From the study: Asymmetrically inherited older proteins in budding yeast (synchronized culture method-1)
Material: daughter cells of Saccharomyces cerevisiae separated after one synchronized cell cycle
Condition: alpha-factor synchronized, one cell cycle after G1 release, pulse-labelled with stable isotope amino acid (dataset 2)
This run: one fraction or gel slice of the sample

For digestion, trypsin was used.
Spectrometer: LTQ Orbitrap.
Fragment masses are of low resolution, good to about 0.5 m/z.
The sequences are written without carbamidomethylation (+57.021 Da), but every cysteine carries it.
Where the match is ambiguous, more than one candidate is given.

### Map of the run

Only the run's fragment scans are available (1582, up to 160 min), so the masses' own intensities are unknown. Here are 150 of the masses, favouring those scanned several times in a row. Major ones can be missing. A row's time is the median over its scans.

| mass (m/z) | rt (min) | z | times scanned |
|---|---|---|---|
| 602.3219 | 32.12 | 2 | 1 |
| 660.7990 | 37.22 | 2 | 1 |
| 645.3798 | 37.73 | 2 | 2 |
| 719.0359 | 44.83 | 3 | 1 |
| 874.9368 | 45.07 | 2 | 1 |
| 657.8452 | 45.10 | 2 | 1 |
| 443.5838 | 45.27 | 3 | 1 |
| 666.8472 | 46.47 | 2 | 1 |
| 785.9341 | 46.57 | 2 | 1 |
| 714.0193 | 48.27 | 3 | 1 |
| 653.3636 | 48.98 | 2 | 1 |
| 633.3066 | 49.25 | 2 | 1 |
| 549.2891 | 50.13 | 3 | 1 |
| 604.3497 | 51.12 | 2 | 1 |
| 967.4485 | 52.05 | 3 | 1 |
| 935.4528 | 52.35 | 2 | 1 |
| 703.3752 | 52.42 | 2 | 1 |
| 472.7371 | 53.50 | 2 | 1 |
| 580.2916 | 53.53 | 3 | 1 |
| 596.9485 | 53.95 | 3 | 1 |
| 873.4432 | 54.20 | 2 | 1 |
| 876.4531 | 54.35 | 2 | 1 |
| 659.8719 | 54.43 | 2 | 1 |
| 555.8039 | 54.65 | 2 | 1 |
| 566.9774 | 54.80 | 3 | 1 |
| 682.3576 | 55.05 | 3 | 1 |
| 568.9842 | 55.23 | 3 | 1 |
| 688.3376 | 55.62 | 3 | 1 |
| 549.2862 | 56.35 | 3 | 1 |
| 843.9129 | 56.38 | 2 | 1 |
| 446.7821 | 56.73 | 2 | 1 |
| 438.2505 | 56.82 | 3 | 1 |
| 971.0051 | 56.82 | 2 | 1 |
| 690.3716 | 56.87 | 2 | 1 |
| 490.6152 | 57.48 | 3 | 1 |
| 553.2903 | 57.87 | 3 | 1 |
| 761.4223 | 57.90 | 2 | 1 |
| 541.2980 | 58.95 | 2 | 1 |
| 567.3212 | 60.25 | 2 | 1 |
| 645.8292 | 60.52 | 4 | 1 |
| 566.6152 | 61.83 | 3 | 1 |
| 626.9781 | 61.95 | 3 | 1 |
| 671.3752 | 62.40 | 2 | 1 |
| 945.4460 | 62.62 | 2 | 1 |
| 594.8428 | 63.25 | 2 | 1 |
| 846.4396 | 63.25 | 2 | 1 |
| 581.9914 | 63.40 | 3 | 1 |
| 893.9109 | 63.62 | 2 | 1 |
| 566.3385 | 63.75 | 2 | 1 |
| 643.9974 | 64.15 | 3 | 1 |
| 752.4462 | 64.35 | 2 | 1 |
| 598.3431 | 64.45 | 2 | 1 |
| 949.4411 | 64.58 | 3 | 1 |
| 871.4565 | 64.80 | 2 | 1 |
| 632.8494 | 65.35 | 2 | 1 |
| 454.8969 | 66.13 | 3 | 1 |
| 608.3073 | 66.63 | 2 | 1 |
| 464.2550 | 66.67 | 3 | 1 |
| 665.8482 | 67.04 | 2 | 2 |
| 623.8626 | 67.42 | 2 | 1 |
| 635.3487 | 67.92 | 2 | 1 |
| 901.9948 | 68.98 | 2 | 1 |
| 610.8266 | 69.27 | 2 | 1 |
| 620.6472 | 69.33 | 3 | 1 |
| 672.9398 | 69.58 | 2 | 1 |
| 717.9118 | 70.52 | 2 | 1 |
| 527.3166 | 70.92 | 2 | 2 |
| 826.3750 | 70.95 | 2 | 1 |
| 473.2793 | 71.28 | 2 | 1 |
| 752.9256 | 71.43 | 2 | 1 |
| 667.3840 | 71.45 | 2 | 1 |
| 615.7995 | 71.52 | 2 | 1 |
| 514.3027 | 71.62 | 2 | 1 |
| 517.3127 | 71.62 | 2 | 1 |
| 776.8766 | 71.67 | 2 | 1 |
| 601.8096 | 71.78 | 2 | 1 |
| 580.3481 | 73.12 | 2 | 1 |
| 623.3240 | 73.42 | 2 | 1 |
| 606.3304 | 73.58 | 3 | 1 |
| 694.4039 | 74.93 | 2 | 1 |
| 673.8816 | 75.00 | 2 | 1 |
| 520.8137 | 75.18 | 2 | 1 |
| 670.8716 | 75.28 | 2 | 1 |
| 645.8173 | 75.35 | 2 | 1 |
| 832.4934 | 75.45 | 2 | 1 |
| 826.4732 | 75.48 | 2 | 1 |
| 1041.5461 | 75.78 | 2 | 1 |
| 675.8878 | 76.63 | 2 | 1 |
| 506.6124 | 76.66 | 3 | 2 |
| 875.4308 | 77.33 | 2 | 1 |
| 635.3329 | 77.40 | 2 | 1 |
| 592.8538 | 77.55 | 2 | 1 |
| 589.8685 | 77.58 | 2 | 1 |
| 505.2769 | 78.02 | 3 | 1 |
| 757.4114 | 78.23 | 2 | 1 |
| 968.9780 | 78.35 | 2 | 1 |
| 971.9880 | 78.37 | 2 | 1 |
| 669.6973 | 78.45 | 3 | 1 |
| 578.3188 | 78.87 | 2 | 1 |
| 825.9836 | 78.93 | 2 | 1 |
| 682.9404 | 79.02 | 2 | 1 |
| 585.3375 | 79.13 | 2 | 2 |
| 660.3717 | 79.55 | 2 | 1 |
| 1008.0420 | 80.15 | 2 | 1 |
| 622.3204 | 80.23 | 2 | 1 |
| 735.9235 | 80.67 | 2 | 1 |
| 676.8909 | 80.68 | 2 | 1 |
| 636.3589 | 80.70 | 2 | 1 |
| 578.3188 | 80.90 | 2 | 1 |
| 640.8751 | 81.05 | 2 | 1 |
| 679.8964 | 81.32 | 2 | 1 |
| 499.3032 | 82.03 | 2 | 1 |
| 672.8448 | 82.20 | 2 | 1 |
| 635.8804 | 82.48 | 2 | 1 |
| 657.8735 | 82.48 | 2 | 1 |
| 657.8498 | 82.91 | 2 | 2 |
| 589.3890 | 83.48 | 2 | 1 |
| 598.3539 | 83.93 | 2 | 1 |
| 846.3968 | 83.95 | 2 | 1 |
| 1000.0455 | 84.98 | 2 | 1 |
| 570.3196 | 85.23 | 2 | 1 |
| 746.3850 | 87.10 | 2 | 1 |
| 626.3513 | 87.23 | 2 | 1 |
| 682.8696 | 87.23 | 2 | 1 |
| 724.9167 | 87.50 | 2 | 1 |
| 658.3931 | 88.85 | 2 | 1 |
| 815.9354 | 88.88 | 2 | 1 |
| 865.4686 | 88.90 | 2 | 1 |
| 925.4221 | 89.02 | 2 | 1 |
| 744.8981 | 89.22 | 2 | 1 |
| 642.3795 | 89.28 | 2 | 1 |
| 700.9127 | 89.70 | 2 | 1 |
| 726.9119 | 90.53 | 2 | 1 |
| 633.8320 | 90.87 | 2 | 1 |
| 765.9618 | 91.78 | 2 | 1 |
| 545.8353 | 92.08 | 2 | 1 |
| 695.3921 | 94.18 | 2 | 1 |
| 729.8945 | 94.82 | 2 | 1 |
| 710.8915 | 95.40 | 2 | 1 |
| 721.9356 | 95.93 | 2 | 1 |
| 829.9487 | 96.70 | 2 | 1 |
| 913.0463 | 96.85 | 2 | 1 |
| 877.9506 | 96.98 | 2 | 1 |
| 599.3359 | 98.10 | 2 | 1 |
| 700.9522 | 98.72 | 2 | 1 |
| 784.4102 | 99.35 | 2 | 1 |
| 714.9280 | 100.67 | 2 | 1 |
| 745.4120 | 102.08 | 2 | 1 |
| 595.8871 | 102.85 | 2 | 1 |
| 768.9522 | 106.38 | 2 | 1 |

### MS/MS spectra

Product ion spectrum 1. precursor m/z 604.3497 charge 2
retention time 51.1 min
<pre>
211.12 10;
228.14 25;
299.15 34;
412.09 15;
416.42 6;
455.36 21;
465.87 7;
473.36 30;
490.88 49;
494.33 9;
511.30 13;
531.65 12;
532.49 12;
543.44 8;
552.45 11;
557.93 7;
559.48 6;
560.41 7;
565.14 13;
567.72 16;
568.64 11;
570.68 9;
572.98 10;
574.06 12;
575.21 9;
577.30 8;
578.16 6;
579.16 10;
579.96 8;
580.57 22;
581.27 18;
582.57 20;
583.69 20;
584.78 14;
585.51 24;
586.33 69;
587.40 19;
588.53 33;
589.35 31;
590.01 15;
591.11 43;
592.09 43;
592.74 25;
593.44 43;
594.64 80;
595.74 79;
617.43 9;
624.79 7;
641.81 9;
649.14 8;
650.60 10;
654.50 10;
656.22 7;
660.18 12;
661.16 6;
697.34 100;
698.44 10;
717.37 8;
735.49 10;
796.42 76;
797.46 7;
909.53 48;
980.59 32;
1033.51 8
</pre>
Matched peaks: y5 (473.36), y7 +SH (697.34), y8 +V (796.42), y9 +L (909.53), y10 +A (980.59), y10(2+) (490.88), b2 +NL (228.14), b3 +A (299.15), b5 +LV (511.30), b7 +SH (735.49), b11 (1033.51), b2-17 (211.12), b5-17 (494.33), b6-17 (581.27), b7-18 (717.37), y9(2+) or y5-18 (455.36), y7 iso1 (698.44), y8 iso1 (797.46)
Best candidate: NLALVSHGGAIR 99%
Protein: Broad-specificity phosphatase YOR283W (YOR283W, Q12040)

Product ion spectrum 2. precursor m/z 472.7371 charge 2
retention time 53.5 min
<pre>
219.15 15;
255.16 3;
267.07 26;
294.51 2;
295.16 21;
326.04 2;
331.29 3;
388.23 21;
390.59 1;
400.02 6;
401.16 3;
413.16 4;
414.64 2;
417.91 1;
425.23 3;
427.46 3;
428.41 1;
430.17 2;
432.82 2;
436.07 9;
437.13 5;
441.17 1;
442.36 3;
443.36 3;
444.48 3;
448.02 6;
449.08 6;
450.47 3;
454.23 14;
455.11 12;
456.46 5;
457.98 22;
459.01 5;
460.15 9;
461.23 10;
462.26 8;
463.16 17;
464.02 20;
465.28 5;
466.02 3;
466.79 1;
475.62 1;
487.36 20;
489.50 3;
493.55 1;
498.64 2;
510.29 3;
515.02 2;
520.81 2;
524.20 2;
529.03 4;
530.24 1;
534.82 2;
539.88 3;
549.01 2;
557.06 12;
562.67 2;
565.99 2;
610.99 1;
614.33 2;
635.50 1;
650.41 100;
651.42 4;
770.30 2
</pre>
Matched peaks: y3 +GVR (331.29), y4 +G (388.23), y5 +V (487.36), y6 +Y (650.41), b2 +YM (295.16), a2 (267.07), precursor-18(2+) (464.02), y6 iso1 (651.42)
Best candidate: YMYVGGVR 98%
Protein: Uncharacterized peptidase YFR006W (YFR006W, P43590)

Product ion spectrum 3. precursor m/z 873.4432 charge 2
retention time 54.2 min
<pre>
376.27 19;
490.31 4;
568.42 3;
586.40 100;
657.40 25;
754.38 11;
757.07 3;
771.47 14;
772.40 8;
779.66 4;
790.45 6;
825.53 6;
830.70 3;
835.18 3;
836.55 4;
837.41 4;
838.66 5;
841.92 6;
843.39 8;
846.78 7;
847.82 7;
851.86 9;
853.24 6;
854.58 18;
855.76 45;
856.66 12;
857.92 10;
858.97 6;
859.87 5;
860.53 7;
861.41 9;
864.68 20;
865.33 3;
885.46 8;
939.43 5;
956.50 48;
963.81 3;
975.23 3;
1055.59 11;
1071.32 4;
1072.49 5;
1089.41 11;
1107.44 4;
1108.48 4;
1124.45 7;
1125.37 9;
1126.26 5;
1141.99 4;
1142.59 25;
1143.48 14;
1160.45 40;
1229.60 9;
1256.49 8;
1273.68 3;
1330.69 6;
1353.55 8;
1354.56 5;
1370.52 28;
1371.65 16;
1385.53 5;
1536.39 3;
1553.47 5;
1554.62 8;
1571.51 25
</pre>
Matched peaks: y5 (586.40), y6 +A (657.40), y7 +N (771.47), y8 +N (885.46), y9 +A (956.50), y10 +V (1055.59), y11 +S (1142.59), y12 +S (1229.60), y13 +T (1330.69), b8 (790.45), b9 +A (861.41), b11 +NN (1089.41), b12 +A (1160.45), b14 +PQ (1385.53), y7-17 (754.38), y9-17 (939.43), b9-18 (843.39), b11-17 (1072.49), precursor-18(2+) (864.68), y11 iso1 (1143.48)
Best candidate: SQSLTSSVANNAPQSVR 99%
Protein: EH domain-containing and endocytosis protein 1 (EDE1, P34216)

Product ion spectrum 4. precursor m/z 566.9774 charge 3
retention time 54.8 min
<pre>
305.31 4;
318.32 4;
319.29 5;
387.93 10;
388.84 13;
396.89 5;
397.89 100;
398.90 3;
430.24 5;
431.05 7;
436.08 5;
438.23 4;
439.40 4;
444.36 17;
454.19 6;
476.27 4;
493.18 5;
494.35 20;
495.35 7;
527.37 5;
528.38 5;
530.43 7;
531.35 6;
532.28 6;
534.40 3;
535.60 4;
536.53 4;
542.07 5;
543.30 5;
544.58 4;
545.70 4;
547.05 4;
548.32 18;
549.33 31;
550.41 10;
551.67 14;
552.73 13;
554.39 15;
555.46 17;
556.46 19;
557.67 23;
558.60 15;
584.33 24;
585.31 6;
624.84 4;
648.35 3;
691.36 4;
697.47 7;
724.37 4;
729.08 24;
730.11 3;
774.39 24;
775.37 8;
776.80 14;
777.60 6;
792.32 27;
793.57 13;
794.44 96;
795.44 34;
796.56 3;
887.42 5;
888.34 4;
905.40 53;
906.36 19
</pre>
Matched peaks: y5 (527.37), y6 +G (584.33), y7 +L (697.47), y8 +P (794.44), y8(2+) (397.89), y14(2+) (729.08), b7 (792.32), b8 +I (905.40), b15(2+) (776.80), y8-18(2+) (388.84), b7-18 (774.39), b8-18(2+) (444.36), b10-18(2+) (549.33), y6 iso1 (585.31), y8 iso1 (795.44), b8 iso1 (906.36)
Best candidate: NKGEVYTIPLGGSVHK 99%
Protein: Proteasome subunit beta type-1 (PRE3, P38624)

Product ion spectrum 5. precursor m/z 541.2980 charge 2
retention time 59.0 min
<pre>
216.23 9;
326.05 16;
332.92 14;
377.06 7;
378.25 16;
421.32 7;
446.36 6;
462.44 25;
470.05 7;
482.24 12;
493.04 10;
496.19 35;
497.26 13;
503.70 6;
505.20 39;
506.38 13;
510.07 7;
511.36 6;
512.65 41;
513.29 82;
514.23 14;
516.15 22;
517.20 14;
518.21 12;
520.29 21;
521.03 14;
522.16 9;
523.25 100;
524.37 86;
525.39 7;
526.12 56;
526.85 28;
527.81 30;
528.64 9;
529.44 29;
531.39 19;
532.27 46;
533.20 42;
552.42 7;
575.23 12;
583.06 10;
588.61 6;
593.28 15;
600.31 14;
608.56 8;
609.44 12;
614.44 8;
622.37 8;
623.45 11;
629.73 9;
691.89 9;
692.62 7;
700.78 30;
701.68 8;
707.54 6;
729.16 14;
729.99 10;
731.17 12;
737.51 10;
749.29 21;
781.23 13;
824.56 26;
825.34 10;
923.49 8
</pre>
Matched peaks: y4 (446.36), y5 +Y (609.44), y6 +Q (737.51), y7 +S (824.56), y8 +V (923.49), y8(2+) (462.44), b7 (749.29), precursor-18(2+) (532.27)
Best candidate: SAVSQYISVK 90%
Protein: Translation machinery-associated protein 64 (TMA64, Q04600)

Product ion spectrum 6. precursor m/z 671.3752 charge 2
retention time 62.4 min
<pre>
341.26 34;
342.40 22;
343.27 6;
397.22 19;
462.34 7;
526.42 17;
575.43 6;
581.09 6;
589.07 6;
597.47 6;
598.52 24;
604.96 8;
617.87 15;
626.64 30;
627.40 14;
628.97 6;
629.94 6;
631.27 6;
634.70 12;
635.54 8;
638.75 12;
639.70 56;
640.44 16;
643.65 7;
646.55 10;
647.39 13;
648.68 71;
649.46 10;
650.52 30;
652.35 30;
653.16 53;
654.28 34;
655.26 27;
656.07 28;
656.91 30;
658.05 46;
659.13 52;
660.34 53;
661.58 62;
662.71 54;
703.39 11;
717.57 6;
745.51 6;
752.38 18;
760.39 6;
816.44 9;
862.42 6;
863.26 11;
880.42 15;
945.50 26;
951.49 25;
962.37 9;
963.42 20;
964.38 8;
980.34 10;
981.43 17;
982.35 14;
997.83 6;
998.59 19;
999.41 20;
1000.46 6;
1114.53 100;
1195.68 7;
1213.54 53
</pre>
Matched peaks: y3 +SYK (397.22), y6 +LLE (752.38), y7 +Q (880.42), y8 +A (951.49), y9 +Y (1114.53), y10 +V (1213.54), b4 (462.34), b6 +QL (703.39), b7 +L (816.44), b8 +E (945.50), y7-18 (862.42), b10(2+) or y10-18(2+) (598.52)
Best candidate: KVYAQLLESYK 99%
Protein: 26S proteasome regulatory subunit RPN7 (RPN7, Q06103)

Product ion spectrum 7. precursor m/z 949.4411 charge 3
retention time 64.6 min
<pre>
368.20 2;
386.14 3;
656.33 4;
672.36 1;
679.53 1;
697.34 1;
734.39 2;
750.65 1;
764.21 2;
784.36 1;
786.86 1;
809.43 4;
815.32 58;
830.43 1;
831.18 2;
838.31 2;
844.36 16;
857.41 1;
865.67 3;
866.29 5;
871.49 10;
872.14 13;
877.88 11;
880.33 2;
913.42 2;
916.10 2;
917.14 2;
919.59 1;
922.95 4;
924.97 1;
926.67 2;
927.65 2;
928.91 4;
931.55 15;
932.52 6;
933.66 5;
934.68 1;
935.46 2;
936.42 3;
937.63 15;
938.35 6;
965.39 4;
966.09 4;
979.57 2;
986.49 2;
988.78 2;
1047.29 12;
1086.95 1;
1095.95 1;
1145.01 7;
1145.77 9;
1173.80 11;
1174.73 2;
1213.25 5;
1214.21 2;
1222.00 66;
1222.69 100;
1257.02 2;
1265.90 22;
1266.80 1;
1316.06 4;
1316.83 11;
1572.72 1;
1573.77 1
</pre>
Matched peaks: y5 (656.33), y7 +NT (871.49), y14(2+) (880.33), y16(2+) +GN (965.39), y17(2+) +Y (1047.29), y20(2+) +GPV (1173.80), y21(2+) +P (1222.00), y21(3+) (815.32), y22(2+) +S (1265.90), y22(3+) (844.36), y23(2+) +T (1316.06), y23(3+) (877.88), y21-18(2+) (1213.25), b4-18 (386.14)
Best candidate: TNTSPGPVYGNVCRPFLDNTPSHCR 99%
Protein: D-arabinono-1,4-lactone oxidase (ALO1, P54783)

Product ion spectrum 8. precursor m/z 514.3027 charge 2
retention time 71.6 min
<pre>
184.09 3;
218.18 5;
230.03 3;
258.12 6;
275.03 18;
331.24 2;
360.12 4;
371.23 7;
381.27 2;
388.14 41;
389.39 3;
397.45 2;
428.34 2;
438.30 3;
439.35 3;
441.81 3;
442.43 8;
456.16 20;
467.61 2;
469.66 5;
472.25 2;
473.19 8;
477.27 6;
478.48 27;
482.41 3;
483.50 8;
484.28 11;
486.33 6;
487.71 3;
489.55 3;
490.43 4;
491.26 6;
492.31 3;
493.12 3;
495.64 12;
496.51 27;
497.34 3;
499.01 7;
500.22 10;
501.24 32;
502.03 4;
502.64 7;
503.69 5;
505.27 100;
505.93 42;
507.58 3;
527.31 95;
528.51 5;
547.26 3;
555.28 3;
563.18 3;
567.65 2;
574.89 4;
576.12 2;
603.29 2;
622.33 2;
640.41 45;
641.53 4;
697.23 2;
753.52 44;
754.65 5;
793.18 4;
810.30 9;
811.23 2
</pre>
Matched peaks: y2 +AK (218.18), y3 +I (331.24), y5 +PV (527.31), y6 +I (640.41), y7 +L (753.52), b2 +CN (275.03), b3 +L (388.14), b4 +I (501.24), b7 +PVI (810.30), b2-17 (258.12), b4-17 (484.28), a3 (360.12), precursor-18(2+) (505.27), y5 iso1 (528.51), y6 iso1 (641.53), y7 iso1 (754.65), b7 iso1 (811.23)
Best candidate: CNLIPVIAK 99%
Protein: Cell division control protein 3 (CDC3, P32457)

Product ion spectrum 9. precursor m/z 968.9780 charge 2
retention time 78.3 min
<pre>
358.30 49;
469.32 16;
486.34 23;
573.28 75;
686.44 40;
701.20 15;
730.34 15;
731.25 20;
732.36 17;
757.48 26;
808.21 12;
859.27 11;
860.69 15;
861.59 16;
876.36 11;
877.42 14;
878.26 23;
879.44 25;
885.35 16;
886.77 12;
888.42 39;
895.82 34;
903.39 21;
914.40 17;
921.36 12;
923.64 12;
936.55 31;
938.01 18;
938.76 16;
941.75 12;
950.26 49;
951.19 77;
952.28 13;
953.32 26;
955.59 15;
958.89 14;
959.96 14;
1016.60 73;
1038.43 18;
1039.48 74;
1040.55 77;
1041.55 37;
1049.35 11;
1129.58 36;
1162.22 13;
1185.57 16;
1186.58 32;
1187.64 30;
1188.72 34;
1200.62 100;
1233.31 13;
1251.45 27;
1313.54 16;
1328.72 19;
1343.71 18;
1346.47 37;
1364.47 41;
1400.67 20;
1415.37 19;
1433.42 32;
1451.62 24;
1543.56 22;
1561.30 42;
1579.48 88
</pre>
Matched peaks: y3 +PNK (358.30), y4 +Q (486.34), y5 +S (573.28), y6 +L (686.44), y7 +A (757.48), y8 +M (888.42), y9 +Q (1016.60), y10 +I (1129.58), y11 +A (1200.62), y12 +I (1313.54), y13 +S (1400.67), y13(2+) (701.20), b8 (808.21), b9 +I (921.36), b10 +Q (1049.35), b12 +MA (1251.45), b13 +L (1364.47), b14 +S (1451.62), b15 +Q (1579.48), b9-18 (903.39)
Best candidate: TTSSCSIAIQMALSQPNK 99%
Protein: ATPase GET3 (GET3, Q12154)

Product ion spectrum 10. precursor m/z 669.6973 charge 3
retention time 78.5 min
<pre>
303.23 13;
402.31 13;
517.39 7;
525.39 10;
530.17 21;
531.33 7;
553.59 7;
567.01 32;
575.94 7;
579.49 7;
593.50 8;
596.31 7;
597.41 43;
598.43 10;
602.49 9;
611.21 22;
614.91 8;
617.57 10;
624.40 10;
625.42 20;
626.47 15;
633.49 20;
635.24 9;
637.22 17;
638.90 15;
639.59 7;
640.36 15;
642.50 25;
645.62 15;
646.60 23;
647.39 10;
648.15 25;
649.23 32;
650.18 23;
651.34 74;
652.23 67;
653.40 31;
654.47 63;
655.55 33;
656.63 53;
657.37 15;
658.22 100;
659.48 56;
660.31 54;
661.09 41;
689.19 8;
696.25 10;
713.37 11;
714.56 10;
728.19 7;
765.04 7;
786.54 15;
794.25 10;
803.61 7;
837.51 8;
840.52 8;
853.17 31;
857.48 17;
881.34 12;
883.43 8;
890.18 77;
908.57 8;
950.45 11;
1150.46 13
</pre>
Matched peaks: y2 +QR (303.23), y3 +V (402.31), y4 +Q (530.17), y5 +Q (658.22), y6 +Q (786.54), y7 +A (857.48), y13(2+) (728.19), y16(2+) +PQV (890.18), b8 (837.51), b9 +I (950.45), b11 +TV (1150.46), b11(2+) (575.94), b12(2+) +A (611.21), b15(2+) +QQQ (803.61), b16(2+) +V (853.17), b6-17 (635.24), b10-18(2+) (517.39), b11-18(2+) (567.01), b12-18(2+) (602.49), y4 iso1 (531.33)
Best candidate: NNPQVVNAITVAQQQVQR 99%
Protein: SWI/SNF chromatin-remodeling complex subunit SNF5 (SNF5, P18480)

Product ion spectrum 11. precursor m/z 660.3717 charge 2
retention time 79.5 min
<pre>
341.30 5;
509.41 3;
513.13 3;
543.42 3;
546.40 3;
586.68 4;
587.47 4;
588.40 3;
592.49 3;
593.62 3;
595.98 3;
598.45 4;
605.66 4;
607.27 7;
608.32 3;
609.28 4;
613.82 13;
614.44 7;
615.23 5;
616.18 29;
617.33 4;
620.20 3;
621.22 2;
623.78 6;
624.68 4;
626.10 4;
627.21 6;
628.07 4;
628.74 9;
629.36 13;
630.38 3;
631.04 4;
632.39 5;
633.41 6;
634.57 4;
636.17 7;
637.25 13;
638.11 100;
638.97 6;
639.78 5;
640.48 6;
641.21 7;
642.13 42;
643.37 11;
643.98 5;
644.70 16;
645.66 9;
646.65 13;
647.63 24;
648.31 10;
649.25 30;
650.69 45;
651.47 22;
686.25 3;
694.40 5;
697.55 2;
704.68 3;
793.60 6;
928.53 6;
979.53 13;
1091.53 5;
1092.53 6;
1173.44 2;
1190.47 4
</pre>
Matched peaks: y6 (694.40), y9 +SVV (979.53), y10 +I (1092.53), b3 +NLI (341.30), b5-18 (509.41), b6-17 (609.28)
Best candidate: NLISVVNTGQFK 90%
Protein: Conserved oligomeric Golgi complex subunit 4 (COG4, Q06096)

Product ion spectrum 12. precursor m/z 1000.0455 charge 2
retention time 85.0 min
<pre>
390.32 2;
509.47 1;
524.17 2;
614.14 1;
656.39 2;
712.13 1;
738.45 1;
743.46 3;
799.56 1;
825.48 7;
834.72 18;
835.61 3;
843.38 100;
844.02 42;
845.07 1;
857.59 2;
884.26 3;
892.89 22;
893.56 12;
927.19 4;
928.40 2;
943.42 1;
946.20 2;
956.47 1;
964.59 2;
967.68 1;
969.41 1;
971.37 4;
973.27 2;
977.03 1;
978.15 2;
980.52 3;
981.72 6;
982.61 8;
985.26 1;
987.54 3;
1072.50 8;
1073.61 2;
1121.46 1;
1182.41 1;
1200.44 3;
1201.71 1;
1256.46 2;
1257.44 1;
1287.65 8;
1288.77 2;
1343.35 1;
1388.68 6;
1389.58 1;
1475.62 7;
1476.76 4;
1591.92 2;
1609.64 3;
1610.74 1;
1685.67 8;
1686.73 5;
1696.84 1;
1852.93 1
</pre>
Matched peaks: y7 (743.46), y8 +N (857.59), y9 +N (971.37), y10 +T (1072.50), y11 +Q (1200.44), y12 +S (1287.65), y13 +T (1388.68), y14 +S (1475.62), y16 +PI (1685.67), y16(2+) (843.38), y17(2+) +V (892.89), b9 (927.19), b12 +TNN (1256.46), y16-18(2+) or y16-17(2+) (834.72), y10 iso1 (1073.61), b12 iso1 (1257.44), y12 iso1 (1288.77), y13 iso1 (1389.58), y14 iso1 (1476.76), y16 iso1 (1686.73)
Best candidate: TIVPISTSQTNNSFLSGVK[Label:13C(6)] 99%
Protein: Regulatory protein SIR4 (SIR4, P11978)

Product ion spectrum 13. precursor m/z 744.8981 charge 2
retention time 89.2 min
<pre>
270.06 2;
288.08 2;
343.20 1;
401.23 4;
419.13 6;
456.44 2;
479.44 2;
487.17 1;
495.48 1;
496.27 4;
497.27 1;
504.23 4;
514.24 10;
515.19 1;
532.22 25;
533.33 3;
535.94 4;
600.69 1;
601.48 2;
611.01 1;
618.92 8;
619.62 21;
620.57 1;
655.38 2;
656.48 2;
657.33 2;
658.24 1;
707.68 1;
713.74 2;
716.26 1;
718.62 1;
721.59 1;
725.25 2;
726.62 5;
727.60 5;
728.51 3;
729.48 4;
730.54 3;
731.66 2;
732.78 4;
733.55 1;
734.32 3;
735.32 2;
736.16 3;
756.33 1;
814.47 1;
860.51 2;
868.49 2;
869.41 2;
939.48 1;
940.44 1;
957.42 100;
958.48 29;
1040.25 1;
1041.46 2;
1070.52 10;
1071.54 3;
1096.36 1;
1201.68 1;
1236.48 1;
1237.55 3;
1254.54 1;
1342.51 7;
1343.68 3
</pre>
Matched peaks: y8 (957.42), y8(2+) (479.44), y9 +I (1070.52), y9(2+) (535.94), y10(2+) +M (601.48), b4 (419.13), b5 +I (532.22), b12 (1342.51), y6-17 (729.48), b3-18 (270.06), b4-18 (401.23), b5-18 (514.24), b7-18 (725.25), b5-18 iso1 (515.19), b5 iso1 (533.33), y8 iso1 (958.48), y9 iso1 (1071.54), b12 iso1 (1343.68)
Best candidate: SSLMIPNPQQFVK 99%
Protein: Very-long-chain 3-oxoacyl-CoA reductase (IFA38, P38286) (or a close relative)

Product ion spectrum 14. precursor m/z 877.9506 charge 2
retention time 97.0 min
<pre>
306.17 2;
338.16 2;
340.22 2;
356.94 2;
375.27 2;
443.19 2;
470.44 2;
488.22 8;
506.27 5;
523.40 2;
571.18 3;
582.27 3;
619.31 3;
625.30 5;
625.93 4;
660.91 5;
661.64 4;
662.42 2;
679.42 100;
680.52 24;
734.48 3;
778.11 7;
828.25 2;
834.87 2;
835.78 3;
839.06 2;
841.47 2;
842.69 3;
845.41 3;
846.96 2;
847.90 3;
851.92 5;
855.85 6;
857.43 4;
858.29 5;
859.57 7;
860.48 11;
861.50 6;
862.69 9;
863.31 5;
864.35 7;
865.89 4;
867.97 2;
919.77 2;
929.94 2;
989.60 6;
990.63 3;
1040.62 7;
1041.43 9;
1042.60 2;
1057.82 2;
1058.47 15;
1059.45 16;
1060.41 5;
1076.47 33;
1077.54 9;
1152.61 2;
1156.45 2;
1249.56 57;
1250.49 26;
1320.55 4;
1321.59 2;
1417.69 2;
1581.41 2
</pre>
Matched peaks: y2 +YR (338.16), y4 +PF (582.27), y5 +P (679.42), y8 +NPV (989.60), y9 +Y (1152.61), y10 +P (1249.56), y10(2+) (625.30), y11 +A (1320.55), y11(2+) (660.91), y12(2+) +F (734.48), b5 (506.27), b10 (1076.47), b13 +PPF (1417.69), y7-18 (857.43), y7-17 (858.29), b5-18 (488.22), b8-17 (863.31), b10-18 (1058.47), b10-17 (1059.45), y5 iso1 (680.52), y8 iso1 (990.63), b10-17 iso1 (1060.41), b10 iso1 (1077.54), y10 iso1 (1250.49), y11 iso1 (1321.59)
Best candidate: SLSFAPYNPVPPFYR 99%
Protein: Clustered mitochondria protein 1 (CLU1, Q03690)

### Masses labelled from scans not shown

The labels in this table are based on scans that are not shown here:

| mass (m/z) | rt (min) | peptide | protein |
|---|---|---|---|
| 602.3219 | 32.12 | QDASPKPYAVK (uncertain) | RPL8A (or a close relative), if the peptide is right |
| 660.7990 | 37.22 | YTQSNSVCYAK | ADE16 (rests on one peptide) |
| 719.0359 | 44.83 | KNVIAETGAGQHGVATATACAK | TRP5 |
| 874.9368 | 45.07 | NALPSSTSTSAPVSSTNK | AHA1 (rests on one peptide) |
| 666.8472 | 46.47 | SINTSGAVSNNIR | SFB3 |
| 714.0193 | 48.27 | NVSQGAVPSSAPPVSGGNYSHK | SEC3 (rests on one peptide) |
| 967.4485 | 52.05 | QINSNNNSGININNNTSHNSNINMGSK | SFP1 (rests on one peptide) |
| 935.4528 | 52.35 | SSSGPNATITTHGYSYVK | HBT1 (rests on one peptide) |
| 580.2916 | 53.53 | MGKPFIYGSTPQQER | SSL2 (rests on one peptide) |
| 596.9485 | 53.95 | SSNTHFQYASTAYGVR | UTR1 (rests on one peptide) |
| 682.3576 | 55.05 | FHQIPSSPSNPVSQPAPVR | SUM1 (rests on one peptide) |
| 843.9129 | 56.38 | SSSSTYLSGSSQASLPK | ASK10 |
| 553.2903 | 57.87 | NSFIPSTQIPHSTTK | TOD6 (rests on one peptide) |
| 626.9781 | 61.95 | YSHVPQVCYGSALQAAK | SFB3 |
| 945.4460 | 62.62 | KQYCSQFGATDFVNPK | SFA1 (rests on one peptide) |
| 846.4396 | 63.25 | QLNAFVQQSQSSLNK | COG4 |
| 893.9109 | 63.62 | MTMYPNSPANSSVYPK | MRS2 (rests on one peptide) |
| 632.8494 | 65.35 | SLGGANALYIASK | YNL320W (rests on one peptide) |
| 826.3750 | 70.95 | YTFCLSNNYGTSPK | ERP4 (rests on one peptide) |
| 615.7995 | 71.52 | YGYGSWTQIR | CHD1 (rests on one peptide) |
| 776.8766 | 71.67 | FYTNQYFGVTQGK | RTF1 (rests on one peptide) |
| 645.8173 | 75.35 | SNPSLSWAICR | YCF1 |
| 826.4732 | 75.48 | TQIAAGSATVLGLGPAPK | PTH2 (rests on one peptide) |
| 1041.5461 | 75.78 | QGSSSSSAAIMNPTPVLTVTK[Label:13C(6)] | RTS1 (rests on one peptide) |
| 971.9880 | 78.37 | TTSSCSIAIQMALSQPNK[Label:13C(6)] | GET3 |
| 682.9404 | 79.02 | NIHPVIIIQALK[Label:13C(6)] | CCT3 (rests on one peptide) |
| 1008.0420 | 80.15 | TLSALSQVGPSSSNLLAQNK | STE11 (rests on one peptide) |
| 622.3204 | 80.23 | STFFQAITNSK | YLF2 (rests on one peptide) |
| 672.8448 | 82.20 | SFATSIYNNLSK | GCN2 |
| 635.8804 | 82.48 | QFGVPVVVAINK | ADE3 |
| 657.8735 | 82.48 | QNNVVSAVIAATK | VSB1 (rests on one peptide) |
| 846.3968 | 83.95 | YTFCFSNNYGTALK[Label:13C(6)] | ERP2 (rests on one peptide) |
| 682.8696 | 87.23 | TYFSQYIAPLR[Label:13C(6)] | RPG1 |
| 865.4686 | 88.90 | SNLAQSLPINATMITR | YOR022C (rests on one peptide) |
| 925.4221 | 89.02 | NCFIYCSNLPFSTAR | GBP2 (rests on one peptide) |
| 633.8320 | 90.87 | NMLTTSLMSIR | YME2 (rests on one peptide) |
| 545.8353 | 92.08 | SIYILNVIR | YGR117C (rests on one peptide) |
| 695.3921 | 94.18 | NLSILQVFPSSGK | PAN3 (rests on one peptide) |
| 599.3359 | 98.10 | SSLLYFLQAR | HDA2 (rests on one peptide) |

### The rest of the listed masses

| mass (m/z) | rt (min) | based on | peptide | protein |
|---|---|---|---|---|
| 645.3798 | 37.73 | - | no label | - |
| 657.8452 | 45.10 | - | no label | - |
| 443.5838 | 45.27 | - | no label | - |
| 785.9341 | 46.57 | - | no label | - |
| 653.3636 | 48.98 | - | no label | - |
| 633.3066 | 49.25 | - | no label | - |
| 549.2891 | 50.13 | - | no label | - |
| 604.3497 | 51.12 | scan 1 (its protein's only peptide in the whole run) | NLALVSHGGAIR | YOR283W (rests on one peptide) |
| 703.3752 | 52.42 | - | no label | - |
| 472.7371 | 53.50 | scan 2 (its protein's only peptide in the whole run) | YMYVGGVR | YFR006W (rests on one peptide) |
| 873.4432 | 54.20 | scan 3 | SQSLTSSVANNAPQSVR | EDE1 |
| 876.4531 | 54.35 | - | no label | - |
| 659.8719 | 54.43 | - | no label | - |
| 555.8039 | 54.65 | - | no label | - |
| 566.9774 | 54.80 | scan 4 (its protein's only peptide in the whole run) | NKGEVYTIPLGGSVHK | PRE3 (rests on one peptide) |
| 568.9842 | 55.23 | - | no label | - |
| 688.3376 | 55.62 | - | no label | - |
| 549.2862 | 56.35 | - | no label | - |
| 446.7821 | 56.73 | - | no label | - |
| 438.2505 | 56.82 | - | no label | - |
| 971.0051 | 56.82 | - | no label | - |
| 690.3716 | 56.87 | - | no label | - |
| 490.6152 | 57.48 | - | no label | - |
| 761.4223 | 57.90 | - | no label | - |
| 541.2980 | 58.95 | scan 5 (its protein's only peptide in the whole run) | SAVSQYISVK | TMA64 (rests on one peptide) |
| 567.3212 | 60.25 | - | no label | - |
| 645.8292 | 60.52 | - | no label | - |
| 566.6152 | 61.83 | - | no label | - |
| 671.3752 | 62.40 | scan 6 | KVYAQLLESYK | RPN7 |
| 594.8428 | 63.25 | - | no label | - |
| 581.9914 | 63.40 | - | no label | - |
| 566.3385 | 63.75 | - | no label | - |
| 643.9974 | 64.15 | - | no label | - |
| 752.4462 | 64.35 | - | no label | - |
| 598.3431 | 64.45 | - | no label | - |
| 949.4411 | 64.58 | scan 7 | TNTSPGPVYGNVCRPFLDNTPSHCR | ALO1 |
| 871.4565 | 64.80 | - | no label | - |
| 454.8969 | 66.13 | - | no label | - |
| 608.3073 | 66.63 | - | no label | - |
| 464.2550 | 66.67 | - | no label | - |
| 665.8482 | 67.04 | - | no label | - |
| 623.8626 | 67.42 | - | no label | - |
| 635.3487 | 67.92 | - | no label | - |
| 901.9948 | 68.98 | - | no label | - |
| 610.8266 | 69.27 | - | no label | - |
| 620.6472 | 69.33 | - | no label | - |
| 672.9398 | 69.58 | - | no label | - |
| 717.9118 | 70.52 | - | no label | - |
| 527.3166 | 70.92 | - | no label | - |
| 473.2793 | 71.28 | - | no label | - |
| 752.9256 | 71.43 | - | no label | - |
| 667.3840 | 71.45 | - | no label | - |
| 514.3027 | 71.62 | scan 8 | CNLIPVIAK | CDC3 |
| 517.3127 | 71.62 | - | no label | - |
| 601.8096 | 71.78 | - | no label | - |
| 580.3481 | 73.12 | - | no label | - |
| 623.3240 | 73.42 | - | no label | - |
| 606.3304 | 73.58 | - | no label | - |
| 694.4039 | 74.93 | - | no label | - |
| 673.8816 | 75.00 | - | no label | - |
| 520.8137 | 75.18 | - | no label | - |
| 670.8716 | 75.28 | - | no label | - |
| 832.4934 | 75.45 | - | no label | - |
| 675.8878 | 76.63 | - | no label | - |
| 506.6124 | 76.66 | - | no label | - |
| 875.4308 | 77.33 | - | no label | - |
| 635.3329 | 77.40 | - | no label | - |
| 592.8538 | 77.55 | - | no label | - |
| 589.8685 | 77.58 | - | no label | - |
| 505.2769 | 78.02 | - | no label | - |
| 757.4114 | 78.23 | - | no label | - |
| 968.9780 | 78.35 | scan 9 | TTSSCSIAIQMALSQPNK | GET3 |
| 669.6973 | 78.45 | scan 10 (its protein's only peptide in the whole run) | NNPQVVNAITVAQQQVQR | SNF5 (rests on one peptide) |
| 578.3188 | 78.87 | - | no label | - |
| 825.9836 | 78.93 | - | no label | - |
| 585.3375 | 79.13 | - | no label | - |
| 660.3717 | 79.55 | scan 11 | NLISVVNTGQFK | COG4 |
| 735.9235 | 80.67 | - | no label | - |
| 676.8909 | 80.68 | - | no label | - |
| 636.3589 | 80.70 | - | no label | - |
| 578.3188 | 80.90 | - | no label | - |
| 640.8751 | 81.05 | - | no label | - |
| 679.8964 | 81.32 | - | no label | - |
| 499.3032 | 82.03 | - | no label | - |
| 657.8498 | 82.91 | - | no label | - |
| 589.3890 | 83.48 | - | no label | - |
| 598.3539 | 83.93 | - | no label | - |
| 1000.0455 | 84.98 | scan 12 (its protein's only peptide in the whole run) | TIVPISTSQTNNSFLSGVK[Label:13C(6)] | SIR4 (rests on one peptide) |
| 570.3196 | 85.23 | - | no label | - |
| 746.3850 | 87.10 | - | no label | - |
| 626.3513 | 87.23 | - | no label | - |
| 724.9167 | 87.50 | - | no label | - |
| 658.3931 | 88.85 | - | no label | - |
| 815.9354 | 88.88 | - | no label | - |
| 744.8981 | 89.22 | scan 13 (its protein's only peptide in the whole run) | SSLMIPNPQQFVK | IFA38 (or a close relative) (rests on one peptide) |
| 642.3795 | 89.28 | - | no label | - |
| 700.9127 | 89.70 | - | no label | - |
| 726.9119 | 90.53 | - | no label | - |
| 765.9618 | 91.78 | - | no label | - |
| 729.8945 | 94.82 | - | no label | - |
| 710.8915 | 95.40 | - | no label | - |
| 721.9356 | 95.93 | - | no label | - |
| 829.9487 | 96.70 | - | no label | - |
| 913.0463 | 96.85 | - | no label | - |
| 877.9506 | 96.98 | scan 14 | SLSFAPYNPVPPFYR | CLU1 |
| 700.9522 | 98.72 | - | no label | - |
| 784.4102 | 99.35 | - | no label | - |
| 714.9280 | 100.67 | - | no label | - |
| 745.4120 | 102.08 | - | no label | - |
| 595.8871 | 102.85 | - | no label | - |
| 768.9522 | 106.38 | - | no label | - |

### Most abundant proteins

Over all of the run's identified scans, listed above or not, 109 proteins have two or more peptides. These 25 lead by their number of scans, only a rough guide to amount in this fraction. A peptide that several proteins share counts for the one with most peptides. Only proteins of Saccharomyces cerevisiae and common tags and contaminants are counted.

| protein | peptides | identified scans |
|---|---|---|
| Pyruvate decarboxylase isozyme 1 (PDC1, P06169) | 4 | 71 |
| Alcohol dehydrogenase 1 (ADH1, P00330) | 2 | 48 |
| Fructose-bisphosphate aldolase (FBA1, P14540) | 4 | 35 |
| Phosphoglycerate mutase 1 (GPM1, P00950) | 2 | 13 |
| Fatty acid synthase subunit beta (FAS1, P07149) | 6 | 9 |
| Keratin, type II cytoskeletal 1 (KRT1, P04264, Homo sapiens), a common contaminant | 6 | 8 |
| Non-selective voltage-gated ion channel 1 (POR1, P04840) | 4 | 6 |
| Pyruvate kinase 1 (CDC19, P00549) | 3 | 6 |
| Large ribosomal subunit protein uL11A (RPL12A, P0CX53) | 3 | 6 |
| Protein SCP160 (SCP160, P06105) | 5 | 5 |
| DNA-directed RNA polymerase II subunit RPB2 (RPB2, P08518) | 4 | 5 |
| Nucleoporin NUP2 (NUP2, P32499) | 4 | 5 |
| Large ribosomal subunit protein uL4A (RPL4A, P10664) | 3 | 5 |
| Elongation factor 3A (YEF3, P16521) | 3 | 5 |
| Isoleucine--tRNA ligase, cytoplasmic (ILS1, P09436) | 3 | 5 |
| Polyadenylate-binding protein, cytoplasmic and nuclear (PAB1, P04147) | 2 | 5 |
| Tryptophan synthase (TRP5, P00931) | 4 | 4 |
| Pentafunctional AROM polypeptide (ARO1, P08566) | 3 | 4 |
| Nucleoporin NSP1 (NSP1, P14907) | 3 | 4 |
| 5-methyltetrahydropteroyltriglutamate--homocysteine methyltransferase (MET6, P05694) | 3 | 4 |
| Cell division control protein 48 (CDC48, P25694) | 3 | 4 |
| Eukaryotic translation initiation factor 3 subunit A (RPG1, P38249) | 2 | 4 |
| ATP-dependent RNA helicase SUB2 (SUB2, Q07478) | 2 | 4 |
| D-2-hydroxyglutarate--pyruvate transhydrogenase DLD3 (DLD3, P39976) | 2 | 4 |
| Reduced viability upon starvation protein 167 (RVS167, P39743) | 2 | 4 |